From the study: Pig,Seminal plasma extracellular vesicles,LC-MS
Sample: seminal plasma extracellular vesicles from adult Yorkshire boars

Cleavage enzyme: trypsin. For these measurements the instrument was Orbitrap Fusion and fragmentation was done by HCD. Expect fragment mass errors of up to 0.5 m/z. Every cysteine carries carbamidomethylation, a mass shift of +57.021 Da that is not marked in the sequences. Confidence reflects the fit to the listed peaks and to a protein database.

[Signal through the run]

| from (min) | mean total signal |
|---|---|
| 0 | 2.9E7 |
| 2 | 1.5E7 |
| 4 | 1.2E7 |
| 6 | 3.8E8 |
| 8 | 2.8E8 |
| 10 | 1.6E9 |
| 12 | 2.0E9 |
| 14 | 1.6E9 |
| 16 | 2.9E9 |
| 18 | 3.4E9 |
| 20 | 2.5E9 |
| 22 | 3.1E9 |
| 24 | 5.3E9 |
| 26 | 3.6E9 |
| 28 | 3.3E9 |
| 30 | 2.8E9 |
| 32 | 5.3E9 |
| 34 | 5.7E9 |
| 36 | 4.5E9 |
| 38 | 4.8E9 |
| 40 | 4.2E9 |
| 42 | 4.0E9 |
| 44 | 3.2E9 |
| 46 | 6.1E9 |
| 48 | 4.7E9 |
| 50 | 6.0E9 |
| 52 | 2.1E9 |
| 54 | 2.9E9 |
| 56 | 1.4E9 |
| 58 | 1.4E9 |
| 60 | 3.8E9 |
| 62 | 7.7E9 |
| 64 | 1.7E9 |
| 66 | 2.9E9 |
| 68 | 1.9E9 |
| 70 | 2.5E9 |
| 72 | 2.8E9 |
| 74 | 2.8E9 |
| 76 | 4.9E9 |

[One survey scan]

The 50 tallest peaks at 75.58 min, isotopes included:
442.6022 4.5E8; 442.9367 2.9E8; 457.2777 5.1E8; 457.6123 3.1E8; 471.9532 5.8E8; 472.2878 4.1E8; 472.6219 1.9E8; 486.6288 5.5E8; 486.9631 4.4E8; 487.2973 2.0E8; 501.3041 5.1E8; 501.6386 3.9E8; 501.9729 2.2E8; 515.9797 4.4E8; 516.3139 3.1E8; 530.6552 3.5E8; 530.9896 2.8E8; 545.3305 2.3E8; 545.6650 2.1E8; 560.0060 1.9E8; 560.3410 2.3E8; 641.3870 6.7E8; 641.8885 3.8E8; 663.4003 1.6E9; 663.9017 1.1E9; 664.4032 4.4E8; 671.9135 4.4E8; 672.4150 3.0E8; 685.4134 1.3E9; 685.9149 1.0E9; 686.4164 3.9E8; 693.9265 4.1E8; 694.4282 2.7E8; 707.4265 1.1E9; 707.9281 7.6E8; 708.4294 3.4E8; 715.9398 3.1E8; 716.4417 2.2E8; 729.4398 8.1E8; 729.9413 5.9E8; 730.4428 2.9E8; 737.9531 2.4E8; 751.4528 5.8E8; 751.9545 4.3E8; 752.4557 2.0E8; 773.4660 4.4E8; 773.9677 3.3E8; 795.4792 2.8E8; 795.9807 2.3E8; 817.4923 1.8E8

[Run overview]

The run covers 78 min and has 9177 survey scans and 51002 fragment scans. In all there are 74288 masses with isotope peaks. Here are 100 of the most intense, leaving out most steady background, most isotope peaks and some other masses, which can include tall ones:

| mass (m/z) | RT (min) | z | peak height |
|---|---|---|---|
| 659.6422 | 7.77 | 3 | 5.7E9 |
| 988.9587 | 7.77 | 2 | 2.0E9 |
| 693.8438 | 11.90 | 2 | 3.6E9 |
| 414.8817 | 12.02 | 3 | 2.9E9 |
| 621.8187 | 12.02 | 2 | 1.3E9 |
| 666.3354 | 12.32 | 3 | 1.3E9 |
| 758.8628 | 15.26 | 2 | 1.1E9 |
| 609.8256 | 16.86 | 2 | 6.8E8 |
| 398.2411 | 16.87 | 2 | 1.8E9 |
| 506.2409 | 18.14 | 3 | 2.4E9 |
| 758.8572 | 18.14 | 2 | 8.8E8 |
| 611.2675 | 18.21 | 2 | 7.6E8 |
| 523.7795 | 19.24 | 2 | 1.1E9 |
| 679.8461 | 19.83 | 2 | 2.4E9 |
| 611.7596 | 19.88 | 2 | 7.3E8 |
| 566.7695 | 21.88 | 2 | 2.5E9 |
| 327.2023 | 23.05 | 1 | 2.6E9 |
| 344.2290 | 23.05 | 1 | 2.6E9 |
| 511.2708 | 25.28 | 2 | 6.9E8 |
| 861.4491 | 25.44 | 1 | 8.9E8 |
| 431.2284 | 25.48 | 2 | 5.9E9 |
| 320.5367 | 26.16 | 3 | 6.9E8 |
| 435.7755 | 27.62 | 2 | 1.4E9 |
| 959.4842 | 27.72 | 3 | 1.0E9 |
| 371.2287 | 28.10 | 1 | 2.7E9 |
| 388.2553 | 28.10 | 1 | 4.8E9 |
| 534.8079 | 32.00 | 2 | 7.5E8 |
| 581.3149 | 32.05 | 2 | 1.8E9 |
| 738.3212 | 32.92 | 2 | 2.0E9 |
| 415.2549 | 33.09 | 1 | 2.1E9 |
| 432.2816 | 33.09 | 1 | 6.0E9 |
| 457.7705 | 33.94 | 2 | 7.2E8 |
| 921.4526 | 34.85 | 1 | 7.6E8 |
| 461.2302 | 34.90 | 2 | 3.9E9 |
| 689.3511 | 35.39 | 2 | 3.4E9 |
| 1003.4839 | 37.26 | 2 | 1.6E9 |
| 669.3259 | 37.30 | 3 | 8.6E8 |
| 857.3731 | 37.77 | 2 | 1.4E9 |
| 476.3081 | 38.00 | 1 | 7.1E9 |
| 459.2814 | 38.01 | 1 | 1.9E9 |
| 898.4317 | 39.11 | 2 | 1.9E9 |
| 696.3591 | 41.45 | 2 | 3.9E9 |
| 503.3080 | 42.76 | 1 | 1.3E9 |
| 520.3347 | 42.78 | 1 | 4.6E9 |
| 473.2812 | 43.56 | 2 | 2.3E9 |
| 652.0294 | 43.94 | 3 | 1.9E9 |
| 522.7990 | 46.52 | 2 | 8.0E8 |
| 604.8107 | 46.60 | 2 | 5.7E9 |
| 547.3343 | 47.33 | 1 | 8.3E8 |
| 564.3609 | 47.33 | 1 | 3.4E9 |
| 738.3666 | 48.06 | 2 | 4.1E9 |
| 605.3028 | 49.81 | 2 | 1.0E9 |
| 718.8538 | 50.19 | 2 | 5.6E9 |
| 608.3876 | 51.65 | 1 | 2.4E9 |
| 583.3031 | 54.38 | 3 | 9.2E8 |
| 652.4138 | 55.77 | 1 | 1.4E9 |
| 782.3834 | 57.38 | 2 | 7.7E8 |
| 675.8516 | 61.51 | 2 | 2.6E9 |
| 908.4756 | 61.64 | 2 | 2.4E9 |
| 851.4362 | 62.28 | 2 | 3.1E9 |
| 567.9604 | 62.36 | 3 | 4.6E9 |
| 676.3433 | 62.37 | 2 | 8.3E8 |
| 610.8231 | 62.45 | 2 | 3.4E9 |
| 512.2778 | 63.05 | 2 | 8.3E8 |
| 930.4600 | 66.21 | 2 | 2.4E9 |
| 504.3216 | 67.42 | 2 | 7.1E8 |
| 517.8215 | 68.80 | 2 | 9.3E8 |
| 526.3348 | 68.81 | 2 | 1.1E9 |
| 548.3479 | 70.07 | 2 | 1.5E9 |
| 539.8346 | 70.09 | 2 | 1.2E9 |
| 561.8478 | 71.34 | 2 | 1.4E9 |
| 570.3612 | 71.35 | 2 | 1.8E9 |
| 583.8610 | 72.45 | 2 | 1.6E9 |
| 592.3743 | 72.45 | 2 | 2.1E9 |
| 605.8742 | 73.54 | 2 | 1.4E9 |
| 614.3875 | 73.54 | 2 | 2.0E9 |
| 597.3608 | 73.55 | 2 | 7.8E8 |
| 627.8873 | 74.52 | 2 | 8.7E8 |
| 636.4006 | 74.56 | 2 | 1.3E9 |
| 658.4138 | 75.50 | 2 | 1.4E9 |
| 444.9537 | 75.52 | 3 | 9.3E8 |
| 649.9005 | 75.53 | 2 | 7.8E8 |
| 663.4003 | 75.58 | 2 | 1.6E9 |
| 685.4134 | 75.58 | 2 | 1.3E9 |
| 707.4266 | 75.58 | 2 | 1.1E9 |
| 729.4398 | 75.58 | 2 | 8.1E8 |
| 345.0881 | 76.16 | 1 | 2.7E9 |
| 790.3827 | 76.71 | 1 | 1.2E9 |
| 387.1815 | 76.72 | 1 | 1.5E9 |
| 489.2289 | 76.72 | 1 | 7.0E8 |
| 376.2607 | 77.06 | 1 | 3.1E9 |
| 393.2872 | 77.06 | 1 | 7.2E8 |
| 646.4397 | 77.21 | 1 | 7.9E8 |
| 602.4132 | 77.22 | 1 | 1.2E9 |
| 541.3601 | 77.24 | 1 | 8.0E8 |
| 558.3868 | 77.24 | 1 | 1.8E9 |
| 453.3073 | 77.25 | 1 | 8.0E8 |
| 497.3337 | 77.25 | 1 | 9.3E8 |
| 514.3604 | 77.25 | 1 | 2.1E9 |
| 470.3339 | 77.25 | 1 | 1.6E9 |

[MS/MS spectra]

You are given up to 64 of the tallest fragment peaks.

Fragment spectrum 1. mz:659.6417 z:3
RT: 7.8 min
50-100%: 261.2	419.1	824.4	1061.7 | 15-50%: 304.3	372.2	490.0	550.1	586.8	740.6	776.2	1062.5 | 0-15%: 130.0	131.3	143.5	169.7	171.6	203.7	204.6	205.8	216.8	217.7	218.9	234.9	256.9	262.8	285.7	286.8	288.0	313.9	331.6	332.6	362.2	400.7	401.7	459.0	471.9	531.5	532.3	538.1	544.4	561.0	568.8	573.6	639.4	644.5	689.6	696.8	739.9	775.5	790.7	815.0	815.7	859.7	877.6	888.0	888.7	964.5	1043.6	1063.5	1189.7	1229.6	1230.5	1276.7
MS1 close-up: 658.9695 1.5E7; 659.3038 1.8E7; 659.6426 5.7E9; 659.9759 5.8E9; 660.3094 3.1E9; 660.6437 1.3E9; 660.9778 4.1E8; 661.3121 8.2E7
Fragment matches:
130.0 → y1-NH3
304.3 → y3-NH3
459.0 → b10^2
531.5 → y11^2
739.9 → y15^2
775.5 → y16^2
815.0 → y17-H2O^2
824.4 → y17^2
859.7 → y18^2
877.6 → y9
888.0 → y19^2
964.5 → y10
1043.6 → y11-H2O
1061.7 → y11
1062.5 → y11 M+1
1189.7 → y12
1276.7 → y13
Best match: SDGAPASDSKPSSTEAAPSSK
Match confidence: very strong

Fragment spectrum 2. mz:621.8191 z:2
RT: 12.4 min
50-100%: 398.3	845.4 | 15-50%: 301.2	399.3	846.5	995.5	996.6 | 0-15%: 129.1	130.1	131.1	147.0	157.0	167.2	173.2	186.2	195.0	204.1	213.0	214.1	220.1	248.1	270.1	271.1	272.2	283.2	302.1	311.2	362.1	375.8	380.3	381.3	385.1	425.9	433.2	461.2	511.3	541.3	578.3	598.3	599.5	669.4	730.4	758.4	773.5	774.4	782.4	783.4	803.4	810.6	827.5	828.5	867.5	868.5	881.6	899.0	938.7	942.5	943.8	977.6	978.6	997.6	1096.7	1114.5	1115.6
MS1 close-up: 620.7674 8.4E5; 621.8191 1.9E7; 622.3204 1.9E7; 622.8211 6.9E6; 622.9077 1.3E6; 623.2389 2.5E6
Fragment matches:
129.1 → y1-H2O
147.0 → y1
204.1 → y2
220.1 → a2
248.1 → b2
283.2 → y3-H2O
301.2 → y3
362.1 → b4
380.3 → y4-H2O
398.3 → y4
399.3 → y4 M+1
433.2 → a5
461.2 → b5
669.4 → y6
730.4 → b7
782.4 → y7
828.5 → b8-NH3
845.4 → b8
846.5 → b8 M+1
881.6 → y8
938.7 → y9
942.5 → b9
978.6 → y10-NH3
995.5 → y10
996.6 → y10 M+1
Best match: SCGGVLRDPPGK
Match confidence: very strong

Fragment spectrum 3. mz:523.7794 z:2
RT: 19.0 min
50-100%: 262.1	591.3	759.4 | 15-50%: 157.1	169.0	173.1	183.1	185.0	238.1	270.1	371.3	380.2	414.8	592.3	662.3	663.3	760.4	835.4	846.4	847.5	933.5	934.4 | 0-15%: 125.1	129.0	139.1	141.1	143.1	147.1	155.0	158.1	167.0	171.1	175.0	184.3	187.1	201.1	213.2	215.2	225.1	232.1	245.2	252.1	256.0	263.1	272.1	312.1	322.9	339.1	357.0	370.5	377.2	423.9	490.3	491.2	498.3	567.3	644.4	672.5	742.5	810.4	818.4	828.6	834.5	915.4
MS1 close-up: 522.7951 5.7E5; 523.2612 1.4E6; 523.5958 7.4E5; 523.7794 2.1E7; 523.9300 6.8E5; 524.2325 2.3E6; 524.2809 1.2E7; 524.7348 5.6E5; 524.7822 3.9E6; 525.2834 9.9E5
Fragment matches:
157.1 → y1-H2O
173.1 → a2
175.0 → y1
183.1 → b2-H2O
201.1 → b2
245.2 → y2-NH3
262.1 → y2
270.1 → b3-H2O
371.3 → y7-H2O^2
377.2 → y3
380.2 → y7^2
414.8 → y8-H2O^2
423.9 → y8^2
490.3 → y4
491.2 → y4 M+1
591.3 → y5
592.3 → y5 M+1
662.3 → y6
663.3 → y6 M+1
759.4 → y7
760.4 → y7 M+1
846.4 → y8
847.5 → y8 M+1
915.4 → y9-H2O
933.5 → y9
934.4 → y9 M+1
Best match: LSSPATLN[+0.9840]SR
Match confidence: very strong

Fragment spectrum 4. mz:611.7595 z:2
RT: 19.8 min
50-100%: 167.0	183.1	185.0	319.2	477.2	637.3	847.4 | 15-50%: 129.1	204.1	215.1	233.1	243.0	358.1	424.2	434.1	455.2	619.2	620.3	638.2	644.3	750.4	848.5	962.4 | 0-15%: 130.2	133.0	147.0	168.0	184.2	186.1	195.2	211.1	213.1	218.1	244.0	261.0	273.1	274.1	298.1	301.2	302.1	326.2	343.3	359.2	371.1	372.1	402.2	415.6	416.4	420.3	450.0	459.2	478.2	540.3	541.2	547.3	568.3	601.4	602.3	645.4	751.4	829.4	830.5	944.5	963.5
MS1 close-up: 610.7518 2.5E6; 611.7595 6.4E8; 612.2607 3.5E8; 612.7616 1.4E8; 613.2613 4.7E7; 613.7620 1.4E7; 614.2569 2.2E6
Fragment matches:
129.1 → y1-H2O
147.0 → y1
204.1 → y2
233.1 → a2
243.0 → b2-H2O
261.0 → b2
301.2 → y3-H2O
319.2 → y3
358.1 → b3-H2O
402.2 → y4-H2O
420.3 → y4
424.2 → y8^2
455.2 → b4-H2O
459.2 → y5-H2O
477.2 → y5
478.2 → y5 M+1
547.3 → y10^2
568.3 → b5-H2O
619.2 → y6-H2O
637.3 → y6
638.2 → y6 M+1
750.4 → y7
751.4 → y7 M+1
829.4 → y8-H2O
830.5 → y8-H2O M+1
847.4 → y8
848.5 → y8 M+1
944.5 → y9-H2O
962.4 → y9
963.5 → y9 M+1
Best match: Q[+0.9840]MDPICGTN[+0.9840]GK
Match confidence: very strong

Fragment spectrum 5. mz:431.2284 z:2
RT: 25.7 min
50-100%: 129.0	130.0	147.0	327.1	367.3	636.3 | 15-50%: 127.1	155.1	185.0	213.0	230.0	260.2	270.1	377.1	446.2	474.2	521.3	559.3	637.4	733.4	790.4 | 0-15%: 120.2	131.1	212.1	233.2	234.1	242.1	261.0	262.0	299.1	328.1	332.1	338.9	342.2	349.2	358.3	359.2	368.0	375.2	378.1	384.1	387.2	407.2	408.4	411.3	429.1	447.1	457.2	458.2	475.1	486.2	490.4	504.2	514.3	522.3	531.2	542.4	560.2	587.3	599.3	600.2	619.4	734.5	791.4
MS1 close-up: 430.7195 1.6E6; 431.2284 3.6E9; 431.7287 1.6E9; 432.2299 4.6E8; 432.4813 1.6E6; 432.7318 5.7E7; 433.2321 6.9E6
Fragment matches:
129.0 → b2
147.0 → y1
242.1 → y2-H2O
260.2 → y2
367.3 → y6^2
407.2 → y3
408.4 → y3 M+1
504.2 → y4-NH3
521.3 → y4
522.3 → y4 M+1
619.4 → y5-NH3
636.3 → y5
637.4 → y5 M+1
733.4 → y6
734.5 → y6 M+1
790.4 → y7
Best match: AGPDNFLK
Match confidence: very strong

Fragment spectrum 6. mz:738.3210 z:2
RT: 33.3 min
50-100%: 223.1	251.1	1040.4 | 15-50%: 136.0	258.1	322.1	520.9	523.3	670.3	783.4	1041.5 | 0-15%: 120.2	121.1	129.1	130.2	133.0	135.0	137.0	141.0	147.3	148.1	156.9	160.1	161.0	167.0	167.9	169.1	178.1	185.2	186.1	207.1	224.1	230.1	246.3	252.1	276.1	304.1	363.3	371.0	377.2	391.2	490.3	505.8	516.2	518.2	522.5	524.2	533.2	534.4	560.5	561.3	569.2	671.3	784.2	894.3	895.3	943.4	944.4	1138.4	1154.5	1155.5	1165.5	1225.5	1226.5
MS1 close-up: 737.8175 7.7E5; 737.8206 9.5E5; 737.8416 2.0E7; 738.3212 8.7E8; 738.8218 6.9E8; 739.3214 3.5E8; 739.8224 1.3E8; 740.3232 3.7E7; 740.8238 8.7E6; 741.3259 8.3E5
Fragment matches:
120.2 → immonium F
129.1 → y1-H2O
136.0 → immonium Y
223.1 → a2
251.1 → b2
258.1 → y2-H2O
276.1 → y2
304.1 → b3-H2O
322.1 → b3
363.3 → y3
516.2 → b5-NH3
520.9 → y8^2
523.3 → y4
533.2 → b5
670.3 → y5
671.3 → y5 M+1
783.4 → y6
784.2 → y6 M+1
943.4 → y7
944.4 → y7 M+1
1040.4 → y8
1041.5 → y8 M+1
1154.5 → y9
1155.5 → y9 M+1
1225.5 → y10
1226.5 → y10 M+1
Best match: SYANPCIFCSEK
Match confidence: very strong

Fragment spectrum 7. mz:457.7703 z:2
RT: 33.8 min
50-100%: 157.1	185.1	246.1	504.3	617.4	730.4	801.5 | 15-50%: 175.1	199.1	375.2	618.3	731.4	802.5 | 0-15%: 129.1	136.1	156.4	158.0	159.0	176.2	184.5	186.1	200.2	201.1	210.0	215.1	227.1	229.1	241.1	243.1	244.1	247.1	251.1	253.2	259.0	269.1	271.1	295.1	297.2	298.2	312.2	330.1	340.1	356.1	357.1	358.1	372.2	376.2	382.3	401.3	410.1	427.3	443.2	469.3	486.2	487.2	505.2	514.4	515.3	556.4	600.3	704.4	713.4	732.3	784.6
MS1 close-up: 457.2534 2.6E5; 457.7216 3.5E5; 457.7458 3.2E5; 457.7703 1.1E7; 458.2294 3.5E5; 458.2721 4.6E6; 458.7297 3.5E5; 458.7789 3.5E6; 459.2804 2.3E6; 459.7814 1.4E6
Fragment matches:
157.1 → a2 or y1-H2O
175.1 → y1
185.1 → b2
229.1 → y2-NH3
246.1 → y2
298.2 → b3
358.1 → y3-NH3
375.2 → y3
376.2 → y3 M+1
401.3 → y7^2
486.2 → y4-H2O
504.3 → y4
505.2 → y4 M+1
600.3 → y5-NH3
617.4 → y5
618.3 → y5 M+1
713.4 → y6-NH3
730.4 → y6
731.4 → y6 M+1
801.5 → y7
802.5 → y7 M+1
Best match: IALLEEAR
Match confidence: very strong

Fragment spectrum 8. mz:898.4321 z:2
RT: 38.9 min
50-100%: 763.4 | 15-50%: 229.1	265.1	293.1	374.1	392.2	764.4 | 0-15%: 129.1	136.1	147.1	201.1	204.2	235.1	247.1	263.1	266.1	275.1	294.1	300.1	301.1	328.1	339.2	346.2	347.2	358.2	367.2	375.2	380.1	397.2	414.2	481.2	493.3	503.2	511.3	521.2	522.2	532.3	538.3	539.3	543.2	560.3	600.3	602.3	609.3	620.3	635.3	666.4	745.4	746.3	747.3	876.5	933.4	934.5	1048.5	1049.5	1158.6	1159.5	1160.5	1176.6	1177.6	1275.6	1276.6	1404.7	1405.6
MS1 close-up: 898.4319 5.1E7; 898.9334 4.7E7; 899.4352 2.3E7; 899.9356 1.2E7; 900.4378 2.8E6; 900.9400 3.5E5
Fragment matches:
129.1 → y1-H2O
136.1 → immonium Y
147.1 → y1
204.2 → y2
265.1 → a2
275.1 → b2-H2O
293.1 → b2
367.2 → y3
374.1 → b3-H2O
392.2 → b3
481.2 → y4
493.3 → a4
503.2 → b4-H2O
521.2 → b4
522.2 → b4 M+1
538.3 → y5
539.3 → y5 M+1
602.3 → b5-H2O
609.3 → y6
620.3 → b5
666.4 → y7
745.4 → y8-H2O
746.3 → y8-NH3
747.3 → y8-NH3 M+1
763.4 → y8
764.4 → y8 M+1
876.5 → y9
933.4 → y10
934.5 → y10 M+1
1048.5 → y11
1049.5 → y11 M+1
1158.6 → y12-H2O
1159.5 → y12-NH3
1160.5 → y12-NH3 M+1
1176.6 → y12
1177.6 → y12 M+1
1275.6 → y13
1276.6 → y13 M+1
1404.7 → y14
1405.6 → y14 M+1
Best match: EYVEVQDGLPGAGNYGK
Match confidence: very strong

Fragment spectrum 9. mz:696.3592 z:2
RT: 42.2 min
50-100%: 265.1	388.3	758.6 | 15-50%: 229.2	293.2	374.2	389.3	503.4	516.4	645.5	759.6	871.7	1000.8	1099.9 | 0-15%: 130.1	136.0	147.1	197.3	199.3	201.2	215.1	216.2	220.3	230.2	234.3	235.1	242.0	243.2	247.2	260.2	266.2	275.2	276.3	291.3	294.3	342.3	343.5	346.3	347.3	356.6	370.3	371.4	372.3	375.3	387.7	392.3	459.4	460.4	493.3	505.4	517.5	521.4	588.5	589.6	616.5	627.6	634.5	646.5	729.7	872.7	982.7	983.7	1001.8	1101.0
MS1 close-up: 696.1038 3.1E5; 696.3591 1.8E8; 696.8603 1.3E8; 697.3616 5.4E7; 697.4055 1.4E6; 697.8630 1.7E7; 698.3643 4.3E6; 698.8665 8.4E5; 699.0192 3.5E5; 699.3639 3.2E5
Fragment matches:
136.0 → immonium Y
234.3 → y2
265.1 → a2
275.2 → b2-H2O
291.3 → y3
293.2 → b2
370.3 → y4-H2O
374.2 → b3-H2O
375.3 → b3-H2O M+1
388.3 → y4
389.3 → y4 M+1
392.3 → b3
459.4 → y5
460.4 → y5 M+1
493.3 → a4
503.4 → b4-H2O
516.4 → y6
517.5 → y6 M+1
521.4 → b4
616.5 → b5-H2O
627.6 → y7-H2O
634.5 → b5
645.5 → y7
646.5 → y7 M+1
729.7 → b6-H2O
758.6 → y8
759.6 → y8 M+1
871.7 → y9
872.7 → y9 M+1
982.7 → y10-H2O
1000.8 → y10
1001.8 → y10 M+1
1099.9 → y11
1101.0 → y11 M+1
Best match: EYVEILEGAPGSK
Match confidence: very strong

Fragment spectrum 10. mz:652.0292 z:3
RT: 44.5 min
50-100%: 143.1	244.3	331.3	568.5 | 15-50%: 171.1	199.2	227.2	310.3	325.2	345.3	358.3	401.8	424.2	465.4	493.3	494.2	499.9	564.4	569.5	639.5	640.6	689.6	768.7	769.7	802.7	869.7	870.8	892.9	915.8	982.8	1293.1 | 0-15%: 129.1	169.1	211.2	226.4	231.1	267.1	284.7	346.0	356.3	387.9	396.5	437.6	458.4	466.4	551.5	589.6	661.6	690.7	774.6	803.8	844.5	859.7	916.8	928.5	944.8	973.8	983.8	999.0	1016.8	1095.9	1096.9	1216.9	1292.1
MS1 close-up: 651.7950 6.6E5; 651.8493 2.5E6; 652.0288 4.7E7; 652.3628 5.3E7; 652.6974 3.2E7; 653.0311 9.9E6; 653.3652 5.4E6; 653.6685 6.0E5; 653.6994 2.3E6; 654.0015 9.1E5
Fragment matches:
143.1 → a2
171.1 → b2
244.3 → y2
358.3 → y3
551.5 → y5-NH3
568.5 → y5
569.5 → y5 M+1
639.5 → y6
640.6 → y6 M+1
768.7 → y7
769.7 → y7 M+1
859.7 → b8
869.7 → y8
870.8 → y8 M+1
892.9 → y16^2
928.5 → y17^2
944.8 → a9
982.8 → y9
983.8 → y9 M+1
1095.9 → y10
1096.9 → y10 M+1
1292.1 → y12
Best match: VAPEEHPVLLTEAPLNPK
Match confidence: weak
Alternatives: VAPDEHPILLTEAPLNPK (weak)
Different peptides fit this precursor.

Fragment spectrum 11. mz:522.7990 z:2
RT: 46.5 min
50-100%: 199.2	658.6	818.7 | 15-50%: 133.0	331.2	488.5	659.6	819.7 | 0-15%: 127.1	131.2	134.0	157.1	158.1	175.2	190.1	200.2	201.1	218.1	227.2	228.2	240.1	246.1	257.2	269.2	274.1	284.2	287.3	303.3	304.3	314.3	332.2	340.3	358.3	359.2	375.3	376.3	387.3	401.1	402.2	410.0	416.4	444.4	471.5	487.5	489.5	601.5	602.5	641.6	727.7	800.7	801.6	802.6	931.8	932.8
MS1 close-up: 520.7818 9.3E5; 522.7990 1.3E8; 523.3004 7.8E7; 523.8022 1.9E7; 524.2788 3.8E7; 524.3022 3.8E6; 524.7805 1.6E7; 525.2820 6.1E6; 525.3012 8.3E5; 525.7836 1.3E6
Fragment matches:
175.2 → y1
199.2 → a2
227.2 → b2
287.3 → y2-NH3
304.3 → y2
358.3 → y3-NH3
375.3 → y3
376.3 → y3 M+1
410.0 → y7^2
416.4 → a4
444.4 → b4
471.5 → y4-NH3
488.5 → y4
489.5 → y4 M+1
601.5 → y5
602.5 → y5 M+1
658.6 → y6
659.6 → y6 M+1
801.6 → y7-NH3
802.6 → y7-NH3 M+1
818.7 → y7
819.7 → y7 M+1
931.8 → y8
932.8 → y8 M+1
Best match: LLCGLLAER
Match confidence: very strong

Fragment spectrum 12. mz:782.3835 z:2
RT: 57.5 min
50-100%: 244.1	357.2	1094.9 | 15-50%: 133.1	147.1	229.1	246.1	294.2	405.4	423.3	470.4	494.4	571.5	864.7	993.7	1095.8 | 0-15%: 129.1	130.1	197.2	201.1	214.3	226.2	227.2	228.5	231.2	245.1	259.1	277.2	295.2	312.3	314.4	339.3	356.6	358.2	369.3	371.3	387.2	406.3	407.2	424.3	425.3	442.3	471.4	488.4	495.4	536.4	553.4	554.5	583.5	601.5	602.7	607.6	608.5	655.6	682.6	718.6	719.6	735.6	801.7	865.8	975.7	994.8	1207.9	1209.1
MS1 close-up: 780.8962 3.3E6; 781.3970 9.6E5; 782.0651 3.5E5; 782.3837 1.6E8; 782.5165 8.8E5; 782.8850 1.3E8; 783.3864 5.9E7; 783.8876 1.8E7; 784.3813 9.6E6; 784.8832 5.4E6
Fragment matches:
147.1 → y1
229.1 → b2
277.2 → y2-NH3
294.2 → y2
339.3 → b3-H2O
357.2 → b3
358.2 → b3 M+1
405.4 → y3-H2O
423.3 → y3
442.3 → a4
470.4 → b4
471.4 → b4 M+1
494.4 → y4
495.4 → y4 M+1
553.4 → b5-H2O
571.5 → b5
607.6 → y5
608.5 → y5 M+1
682.6 → b6-H2O
718.6 → y6-NH3
719.6 → y6-NH3 M+1
735.6 → y6
864.7 → y7
865.8 → y7 M+1
975.7 → y8-H2O
993.7 → y8
994.8 → y8 M+1
1094.9 → y9
1095.8 → y9 M+1
1207.9 → y10
Best match: [+42.0106]-ADQLTEEQIAEFK
Match confidence: very strong

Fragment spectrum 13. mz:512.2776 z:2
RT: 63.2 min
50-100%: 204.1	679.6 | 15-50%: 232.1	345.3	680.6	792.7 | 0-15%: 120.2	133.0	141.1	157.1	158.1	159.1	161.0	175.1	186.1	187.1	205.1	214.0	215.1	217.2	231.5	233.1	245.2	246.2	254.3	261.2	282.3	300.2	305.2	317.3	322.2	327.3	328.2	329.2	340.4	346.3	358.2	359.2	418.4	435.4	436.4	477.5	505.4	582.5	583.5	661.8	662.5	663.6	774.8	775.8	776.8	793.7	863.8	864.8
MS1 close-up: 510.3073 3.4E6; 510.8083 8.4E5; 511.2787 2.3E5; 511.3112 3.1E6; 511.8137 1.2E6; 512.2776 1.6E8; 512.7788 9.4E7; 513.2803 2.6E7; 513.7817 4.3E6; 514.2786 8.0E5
Fragment matches:
133.0 → a1
158.1 → y1-NH3
175.1 → y1
204.1 → a2
232.1 → b2
305.2 → y2-NH3
322.2 → y2
340.4 → y5^2
345.3 → b3
435.4 → y3
436.4 → y3 M+1
582.5 → y4
583.5 → y4 M+1
662.5 → y5-NH3
679.6 → y5
680.6 → y5 M+1
792.7 → y6
793.7 → y6 M+1
863.8 → y7
864.8 → y7 M+1
Best match: CALPFIFR
Match confidence: very strong

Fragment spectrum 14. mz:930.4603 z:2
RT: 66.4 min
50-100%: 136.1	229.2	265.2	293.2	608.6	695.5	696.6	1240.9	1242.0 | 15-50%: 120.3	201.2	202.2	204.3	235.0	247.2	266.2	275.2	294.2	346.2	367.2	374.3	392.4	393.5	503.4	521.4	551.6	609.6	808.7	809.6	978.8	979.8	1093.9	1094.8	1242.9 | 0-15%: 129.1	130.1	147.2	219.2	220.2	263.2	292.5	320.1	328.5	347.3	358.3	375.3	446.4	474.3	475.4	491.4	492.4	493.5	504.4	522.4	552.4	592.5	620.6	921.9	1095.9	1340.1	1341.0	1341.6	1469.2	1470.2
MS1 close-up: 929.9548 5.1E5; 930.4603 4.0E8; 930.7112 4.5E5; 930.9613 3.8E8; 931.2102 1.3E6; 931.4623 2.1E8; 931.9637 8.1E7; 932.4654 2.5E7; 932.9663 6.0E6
Fragment matches:
120.3 → immonium F
136.1 → immonium Y
147.2 → y1
204.3 → y2
265.2 → a2
275.2 → b2-H2O
293.2 → b2
367.2 → y3
374.3 → b3-H2O
375.3 → b3-H2O M+1
392.4 → b3
493.5 → a4
503.4 → b4-H2O
521.4 → b4
522.4 → b4 M+1
551.6 → y5
552.4 → y5 M+1
592.5 → a5
608.6 → y6
609.6 → y6 M+1
620.6 → b5
695.5 → y7
696.6 → y7 M+1
808.7 → y8
978.8 → y10
979.8 → y10 M+1
1093.9 → y11
1094.8 → y11 M+1
1240.9 → y12
1242.0 → y12 M+1
1340.1 → y13
1341.0 → y13 M+1
1469.2 → y14
Best match: EYVEVFDGLLSGPSYGK
Match confidence: very strong

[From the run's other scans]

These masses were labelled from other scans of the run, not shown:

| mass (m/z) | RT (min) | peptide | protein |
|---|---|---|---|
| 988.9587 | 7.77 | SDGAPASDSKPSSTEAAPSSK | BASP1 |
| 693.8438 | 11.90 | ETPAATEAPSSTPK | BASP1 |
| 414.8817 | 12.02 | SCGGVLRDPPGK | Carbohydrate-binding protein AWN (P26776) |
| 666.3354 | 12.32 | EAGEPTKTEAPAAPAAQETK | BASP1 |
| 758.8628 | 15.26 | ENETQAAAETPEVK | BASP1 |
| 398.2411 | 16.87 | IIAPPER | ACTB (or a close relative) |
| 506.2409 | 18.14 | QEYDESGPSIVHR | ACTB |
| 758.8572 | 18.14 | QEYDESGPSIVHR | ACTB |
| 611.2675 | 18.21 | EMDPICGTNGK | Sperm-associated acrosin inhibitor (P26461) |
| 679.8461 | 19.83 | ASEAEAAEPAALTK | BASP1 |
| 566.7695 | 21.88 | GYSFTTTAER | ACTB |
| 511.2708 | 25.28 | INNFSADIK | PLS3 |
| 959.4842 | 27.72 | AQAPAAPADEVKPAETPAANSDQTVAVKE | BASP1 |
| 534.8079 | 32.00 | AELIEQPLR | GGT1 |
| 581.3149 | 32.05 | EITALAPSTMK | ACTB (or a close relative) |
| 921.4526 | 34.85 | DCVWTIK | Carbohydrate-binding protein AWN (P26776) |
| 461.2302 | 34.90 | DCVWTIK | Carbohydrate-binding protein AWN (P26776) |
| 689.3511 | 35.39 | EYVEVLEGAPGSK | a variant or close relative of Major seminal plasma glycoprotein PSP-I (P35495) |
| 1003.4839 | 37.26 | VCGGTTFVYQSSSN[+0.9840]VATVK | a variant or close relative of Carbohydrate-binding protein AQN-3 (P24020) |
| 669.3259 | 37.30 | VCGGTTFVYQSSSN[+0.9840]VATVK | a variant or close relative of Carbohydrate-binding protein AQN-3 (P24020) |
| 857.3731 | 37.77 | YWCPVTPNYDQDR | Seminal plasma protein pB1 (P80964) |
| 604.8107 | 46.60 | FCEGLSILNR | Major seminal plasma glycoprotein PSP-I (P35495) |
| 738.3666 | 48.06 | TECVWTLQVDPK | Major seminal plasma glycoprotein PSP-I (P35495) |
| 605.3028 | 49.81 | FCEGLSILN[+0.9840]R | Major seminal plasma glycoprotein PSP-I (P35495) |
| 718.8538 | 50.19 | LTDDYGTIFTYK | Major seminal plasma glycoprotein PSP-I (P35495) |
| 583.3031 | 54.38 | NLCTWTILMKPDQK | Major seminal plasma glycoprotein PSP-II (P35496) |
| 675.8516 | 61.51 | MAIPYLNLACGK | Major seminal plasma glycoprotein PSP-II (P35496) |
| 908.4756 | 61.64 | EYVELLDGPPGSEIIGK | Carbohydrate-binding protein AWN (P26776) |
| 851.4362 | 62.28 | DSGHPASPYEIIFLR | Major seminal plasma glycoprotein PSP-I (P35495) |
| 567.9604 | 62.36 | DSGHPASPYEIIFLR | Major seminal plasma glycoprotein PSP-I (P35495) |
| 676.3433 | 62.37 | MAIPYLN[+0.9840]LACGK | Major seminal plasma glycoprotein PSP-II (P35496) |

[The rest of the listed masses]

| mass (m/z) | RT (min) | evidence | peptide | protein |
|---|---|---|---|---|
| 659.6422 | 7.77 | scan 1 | SDGAPASDSKPSSTEAAPSSK | BASP1 |
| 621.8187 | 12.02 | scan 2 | SCGGVLRDPPGK | Carbohydrate-binding protein AWN (P26776) |
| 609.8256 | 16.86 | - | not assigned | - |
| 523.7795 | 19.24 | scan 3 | LSSPATLN[+0.9840]SR | Trypsin (P00761) |
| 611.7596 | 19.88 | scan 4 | Q[+0.9840]MDPICGTN[+0.9840]GK | Seminal plasma acrosin inhibitor A1 (P00999) |
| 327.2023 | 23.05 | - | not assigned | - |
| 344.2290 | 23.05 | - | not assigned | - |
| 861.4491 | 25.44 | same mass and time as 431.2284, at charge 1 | AGPDNFLK | Carbohydrate-binding protein AQN-3 (P24020) (or a close relative) |
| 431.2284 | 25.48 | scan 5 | AGPDNFLK | Carbohydrate-binding protein AQN-3 (P24020) (or a close relative) |
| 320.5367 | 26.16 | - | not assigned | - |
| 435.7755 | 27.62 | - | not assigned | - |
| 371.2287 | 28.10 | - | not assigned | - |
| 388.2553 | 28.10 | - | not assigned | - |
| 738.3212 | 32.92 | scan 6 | SYANPCIFCSEK | Sperm-associated acrosin inhibitor (P26461) |
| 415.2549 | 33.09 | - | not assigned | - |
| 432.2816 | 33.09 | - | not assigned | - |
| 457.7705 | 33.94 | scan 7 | IALLEEAR | EZR |
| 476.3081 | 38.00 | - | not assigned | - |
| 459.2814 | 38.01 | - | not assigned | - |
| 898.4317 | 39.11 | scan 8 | EYVEVQDGLPGAGNYGK | Carbohydrate-binding protein AQN-1 (P26322) |
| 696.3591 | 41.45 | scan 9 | EYVEILEGAPGSK | Major seminal plasma glycoprotein PSP-I (P35495) |
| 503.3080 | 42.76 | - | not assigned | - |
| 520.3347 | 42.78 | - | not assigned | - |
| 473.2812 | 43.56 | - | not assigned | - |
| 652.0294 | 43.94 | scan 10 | VAPEEHPVLLTEAPLNPK (uncertain) | ACTB, if the peptide is right |
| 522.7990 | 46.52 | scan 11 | LLCGLLAER | MIF |
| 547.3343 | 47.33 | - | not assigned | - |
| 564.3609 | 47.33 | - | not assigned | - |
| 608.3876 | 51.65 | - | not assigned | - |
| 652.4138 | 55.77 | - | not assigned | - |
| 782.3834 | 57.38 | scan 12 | [+42.0106]-ADQLTEEQIAEFK | EF-hand domain-containing protein (A0A8D1TRT9) |
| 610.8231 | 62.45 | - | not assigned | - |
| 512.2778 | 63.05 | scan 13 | CALPFIFR | Seminal plasma protein pB1 (P80964) |
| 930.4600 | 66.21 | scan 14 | EYVEVFDGLLSGPSYGK | Major seminal plasma glycoprotein PSP-II (P35496) |
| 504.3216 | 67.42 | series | likely an ethoxylated polymer, one of a series with steps of C2H4O | - |
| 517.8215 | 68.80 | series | likely an ethoxylated polymer, one of a series with steps of C2H4O | - |
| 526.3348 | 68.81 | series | likely an ethoxylated polymer, one of a series with steps of C2H4O | - |
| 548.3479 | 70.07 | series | likely an ethoxylated polymer, one of a series with steps of C2H4O | - |
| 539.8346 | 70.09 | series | likely an ethoxylated polymer, one of a series with steps of C2H4O | - |
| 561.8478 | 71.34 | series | likely an ethoxylated polymer, one of a series with steps of C2H4O | - |
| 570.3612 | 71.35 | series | likely an ethoxylated polymer, one of a series with steps of C2H4O | - |
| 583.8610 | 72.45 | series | likely an ethoxylated polymer, one of a series with steps of C2H4O | - |
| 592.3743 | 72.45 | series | likely an ethoxylated polymer, one of a series with steps of C2H4O | - |
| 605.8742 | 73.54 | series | likely an ethoxylated polymer, one of a series with steps of C2H4O | - |
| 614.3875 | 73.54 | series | likely an ethoxylated polymer, one of a series with steps of C2H4O | - |
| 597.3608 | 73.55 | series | likely an ethoxylated polymer, one of a series with steps of C2H4O | - |
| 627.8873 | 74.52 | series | likely an ethoxylated polymer, one of a series with steps of C2H4O | - |
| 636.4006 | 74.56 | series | likely an ethoxylated polymer, one of a series with steps of C2H4O | - |
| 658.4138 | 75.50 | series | likely an ethoxylated polymer, one of a series with steps of C2H4O | - |
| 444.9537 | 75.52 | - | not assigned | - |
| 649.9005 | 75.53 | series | likely an ethoxylated polymer, one of a series with steps of C2H4O | - |
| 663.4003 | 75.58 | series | likely an ethoxylated polymer, one of a series with steps of C2H4O | - |
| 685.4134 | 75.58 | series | likely an ethoxylated polymer, one of a series with steps of C2H4O | - |
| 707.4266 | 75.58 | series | likely an ethoxylated polymer, one of a series with steps of C2H4O | - |
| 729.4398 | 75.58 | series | likely an ethoxylated polymer, one of a series with steps of C2H4O | - |
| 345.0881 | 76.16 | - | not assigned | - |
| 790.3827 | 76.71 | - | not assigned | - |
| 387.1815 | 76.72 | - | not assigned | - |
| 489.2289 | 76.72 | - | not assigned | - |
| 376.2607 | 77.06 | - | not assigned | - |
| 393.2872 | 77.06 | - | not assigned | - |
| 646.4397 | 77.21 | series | likely an ethoxylated polymer, one of a series with steps of C2H4O | - |
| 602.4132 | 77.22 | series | likely an ethoxylated polymer, one of a series with steps of C2H4O | - |
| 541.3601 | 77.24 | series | likely an ethoxylated polymer, one of a series with steps of C2H4O | - |
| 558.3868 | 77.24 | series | likely an ethoxylated polymer, one of a series with steps of C2H4O | - |
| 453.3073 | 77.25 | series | likely an ethoxylated polymer, one of a series with steps of C2H4O | - |
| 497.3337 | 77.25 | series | likely an ethoxylated polymer, one of a series with steps of C2H4O | - |
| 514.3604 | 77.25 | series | likely an ethoxylated polymer, one of a series with steps of C2H4O | - |
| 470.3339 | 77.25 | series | likely an ethoxylated polymer, one of a series with steps of C2H4O | - |

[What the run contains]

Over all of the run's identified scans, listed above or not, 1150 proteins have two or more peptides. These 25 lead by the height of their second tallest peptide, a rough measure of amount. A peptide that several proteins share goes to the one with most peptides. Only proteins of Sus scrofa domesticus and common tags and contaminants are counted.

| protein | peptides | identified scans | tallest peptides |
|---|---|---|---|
| Major seminal plasma glycoprotein PSP-I (P35495) | 20 | 199 | 5.7E9 5.6E9 4.6E9 |
| Brain abundant membrane attached signal protein 1 (BASP1, A0A8D0PSH7) | 44 | 196 | 5.7E9 3.6E9 2.4E9 |
| Carbohydrate-binding protein AWN (P26776) | 13 | 83 | 3.9E9 2.9E9 2.4E9 |
| Actin, cytoplasmic 1 (ACTB, Q6QAQ1) | 36 | 173 | 2.5E9 2.4E9 1.9E9 |
| Major seminal plasma glycoprotein PSP-II (P35496) | 9 | 146 | 2.6E9 2.4E9 9.2E8 |
| Carbohydrate-binding protein AQN-3 (P24020) | 9 | 91 | 5.9E9 1.6E9 3.6E8 |
| Trypsin (P00761) | 8 | 51 | 2.6E9 1.1E9 1.1E9 |
| Seminal plasma protein pB1 (P80964) | 9 | 28 | 1.4E9 8.3E8 1.1E8 |
| Sperm-associated acrosin inhibitor (P26461) | 7 | 52 | 2.0E9 7.6E8 4.3E8 |
| Ezrin (EZR, A0A4X1VVJ4) | 51 | 160 | 7.2E8 7.2E8 6.7E8 |
| Jacalin-type lectin domain-containing protein (A0A4X1VUI6) | 9 | 23 | 6.7E8 5.9E8 1.4E8 |
| Carbohydrate-binding protein AQN-1 (P26322) | 9 | 61 | 1.9E9 5.8E8 1.4E8 |
| EF-hand domain-containing protein (A0A8D1TRT9) | 8 | 58 | 7.7E8 5.7E8 4.6E8 |
| Plastin-3 (PLS3, A0A4X1V9E1) | 39 | 146 | 6.9E8 5.5E8 3.3E8 |
| Lactotransferrin (LTF, P14632) | 54 | 158 | 5.9E8 5.2E8 4.0E8 |
| Glutathione hydrolase 1 proenzyme (GGT1, P20735) | 13 | 44 | 7.5E8 5.2E8 5.2E8 |
| Ectonucleotide pyrophosphatase/phosphodiesterase family member 3 (ENPP3, K7GMV8) | 32 | 91 | 6.4E8 4.9E8 2.0E8 |
| Basigin (BSG, A0A0B8RT65) | 17 | 68 | 5.2E8 4.9E8 4.7E8 |
| Monocarboxylate transporter 1 (SMCT1, B2CZF5) | 18 | 65 | 4.9E8 3.9E8 3.6E8 |
| Guanine nucleotide binding protein (G protein), beta polypeptide 1 (GNB1, A0A0B8RZJ8) | 10 | 24 | 3.6E8 3.5E8 3.5E8 |
| Na(+)/H(+) exchange regulatory cofactor NHE-RF (NHERF1, A0A4X1SHQ2) | 33 | 108 | 4.0E8 3.3E8 2.4E8 |
| Fc gamma binding protein (FCGBP, A0A8D1ZJ65) | 70 | 188 | 2.8E8 2.7E8 2.6E8 |
| Chloride intracellular channel protein (CLIC1, A0A0B8S0A2) | 16 | 35 | 4.0E8 2.7E8 2.3E8 |
| Fibronectin (FN1, A0A8D0W5Z3) | 83 | 234 | 4.5E8 2.6E8 2.6E8 |
| STAS domain-containing protein (SLC26A3, A0A8D1TF17) | 23 | 50 | 3.8E8 2.6E8 2.4E8 |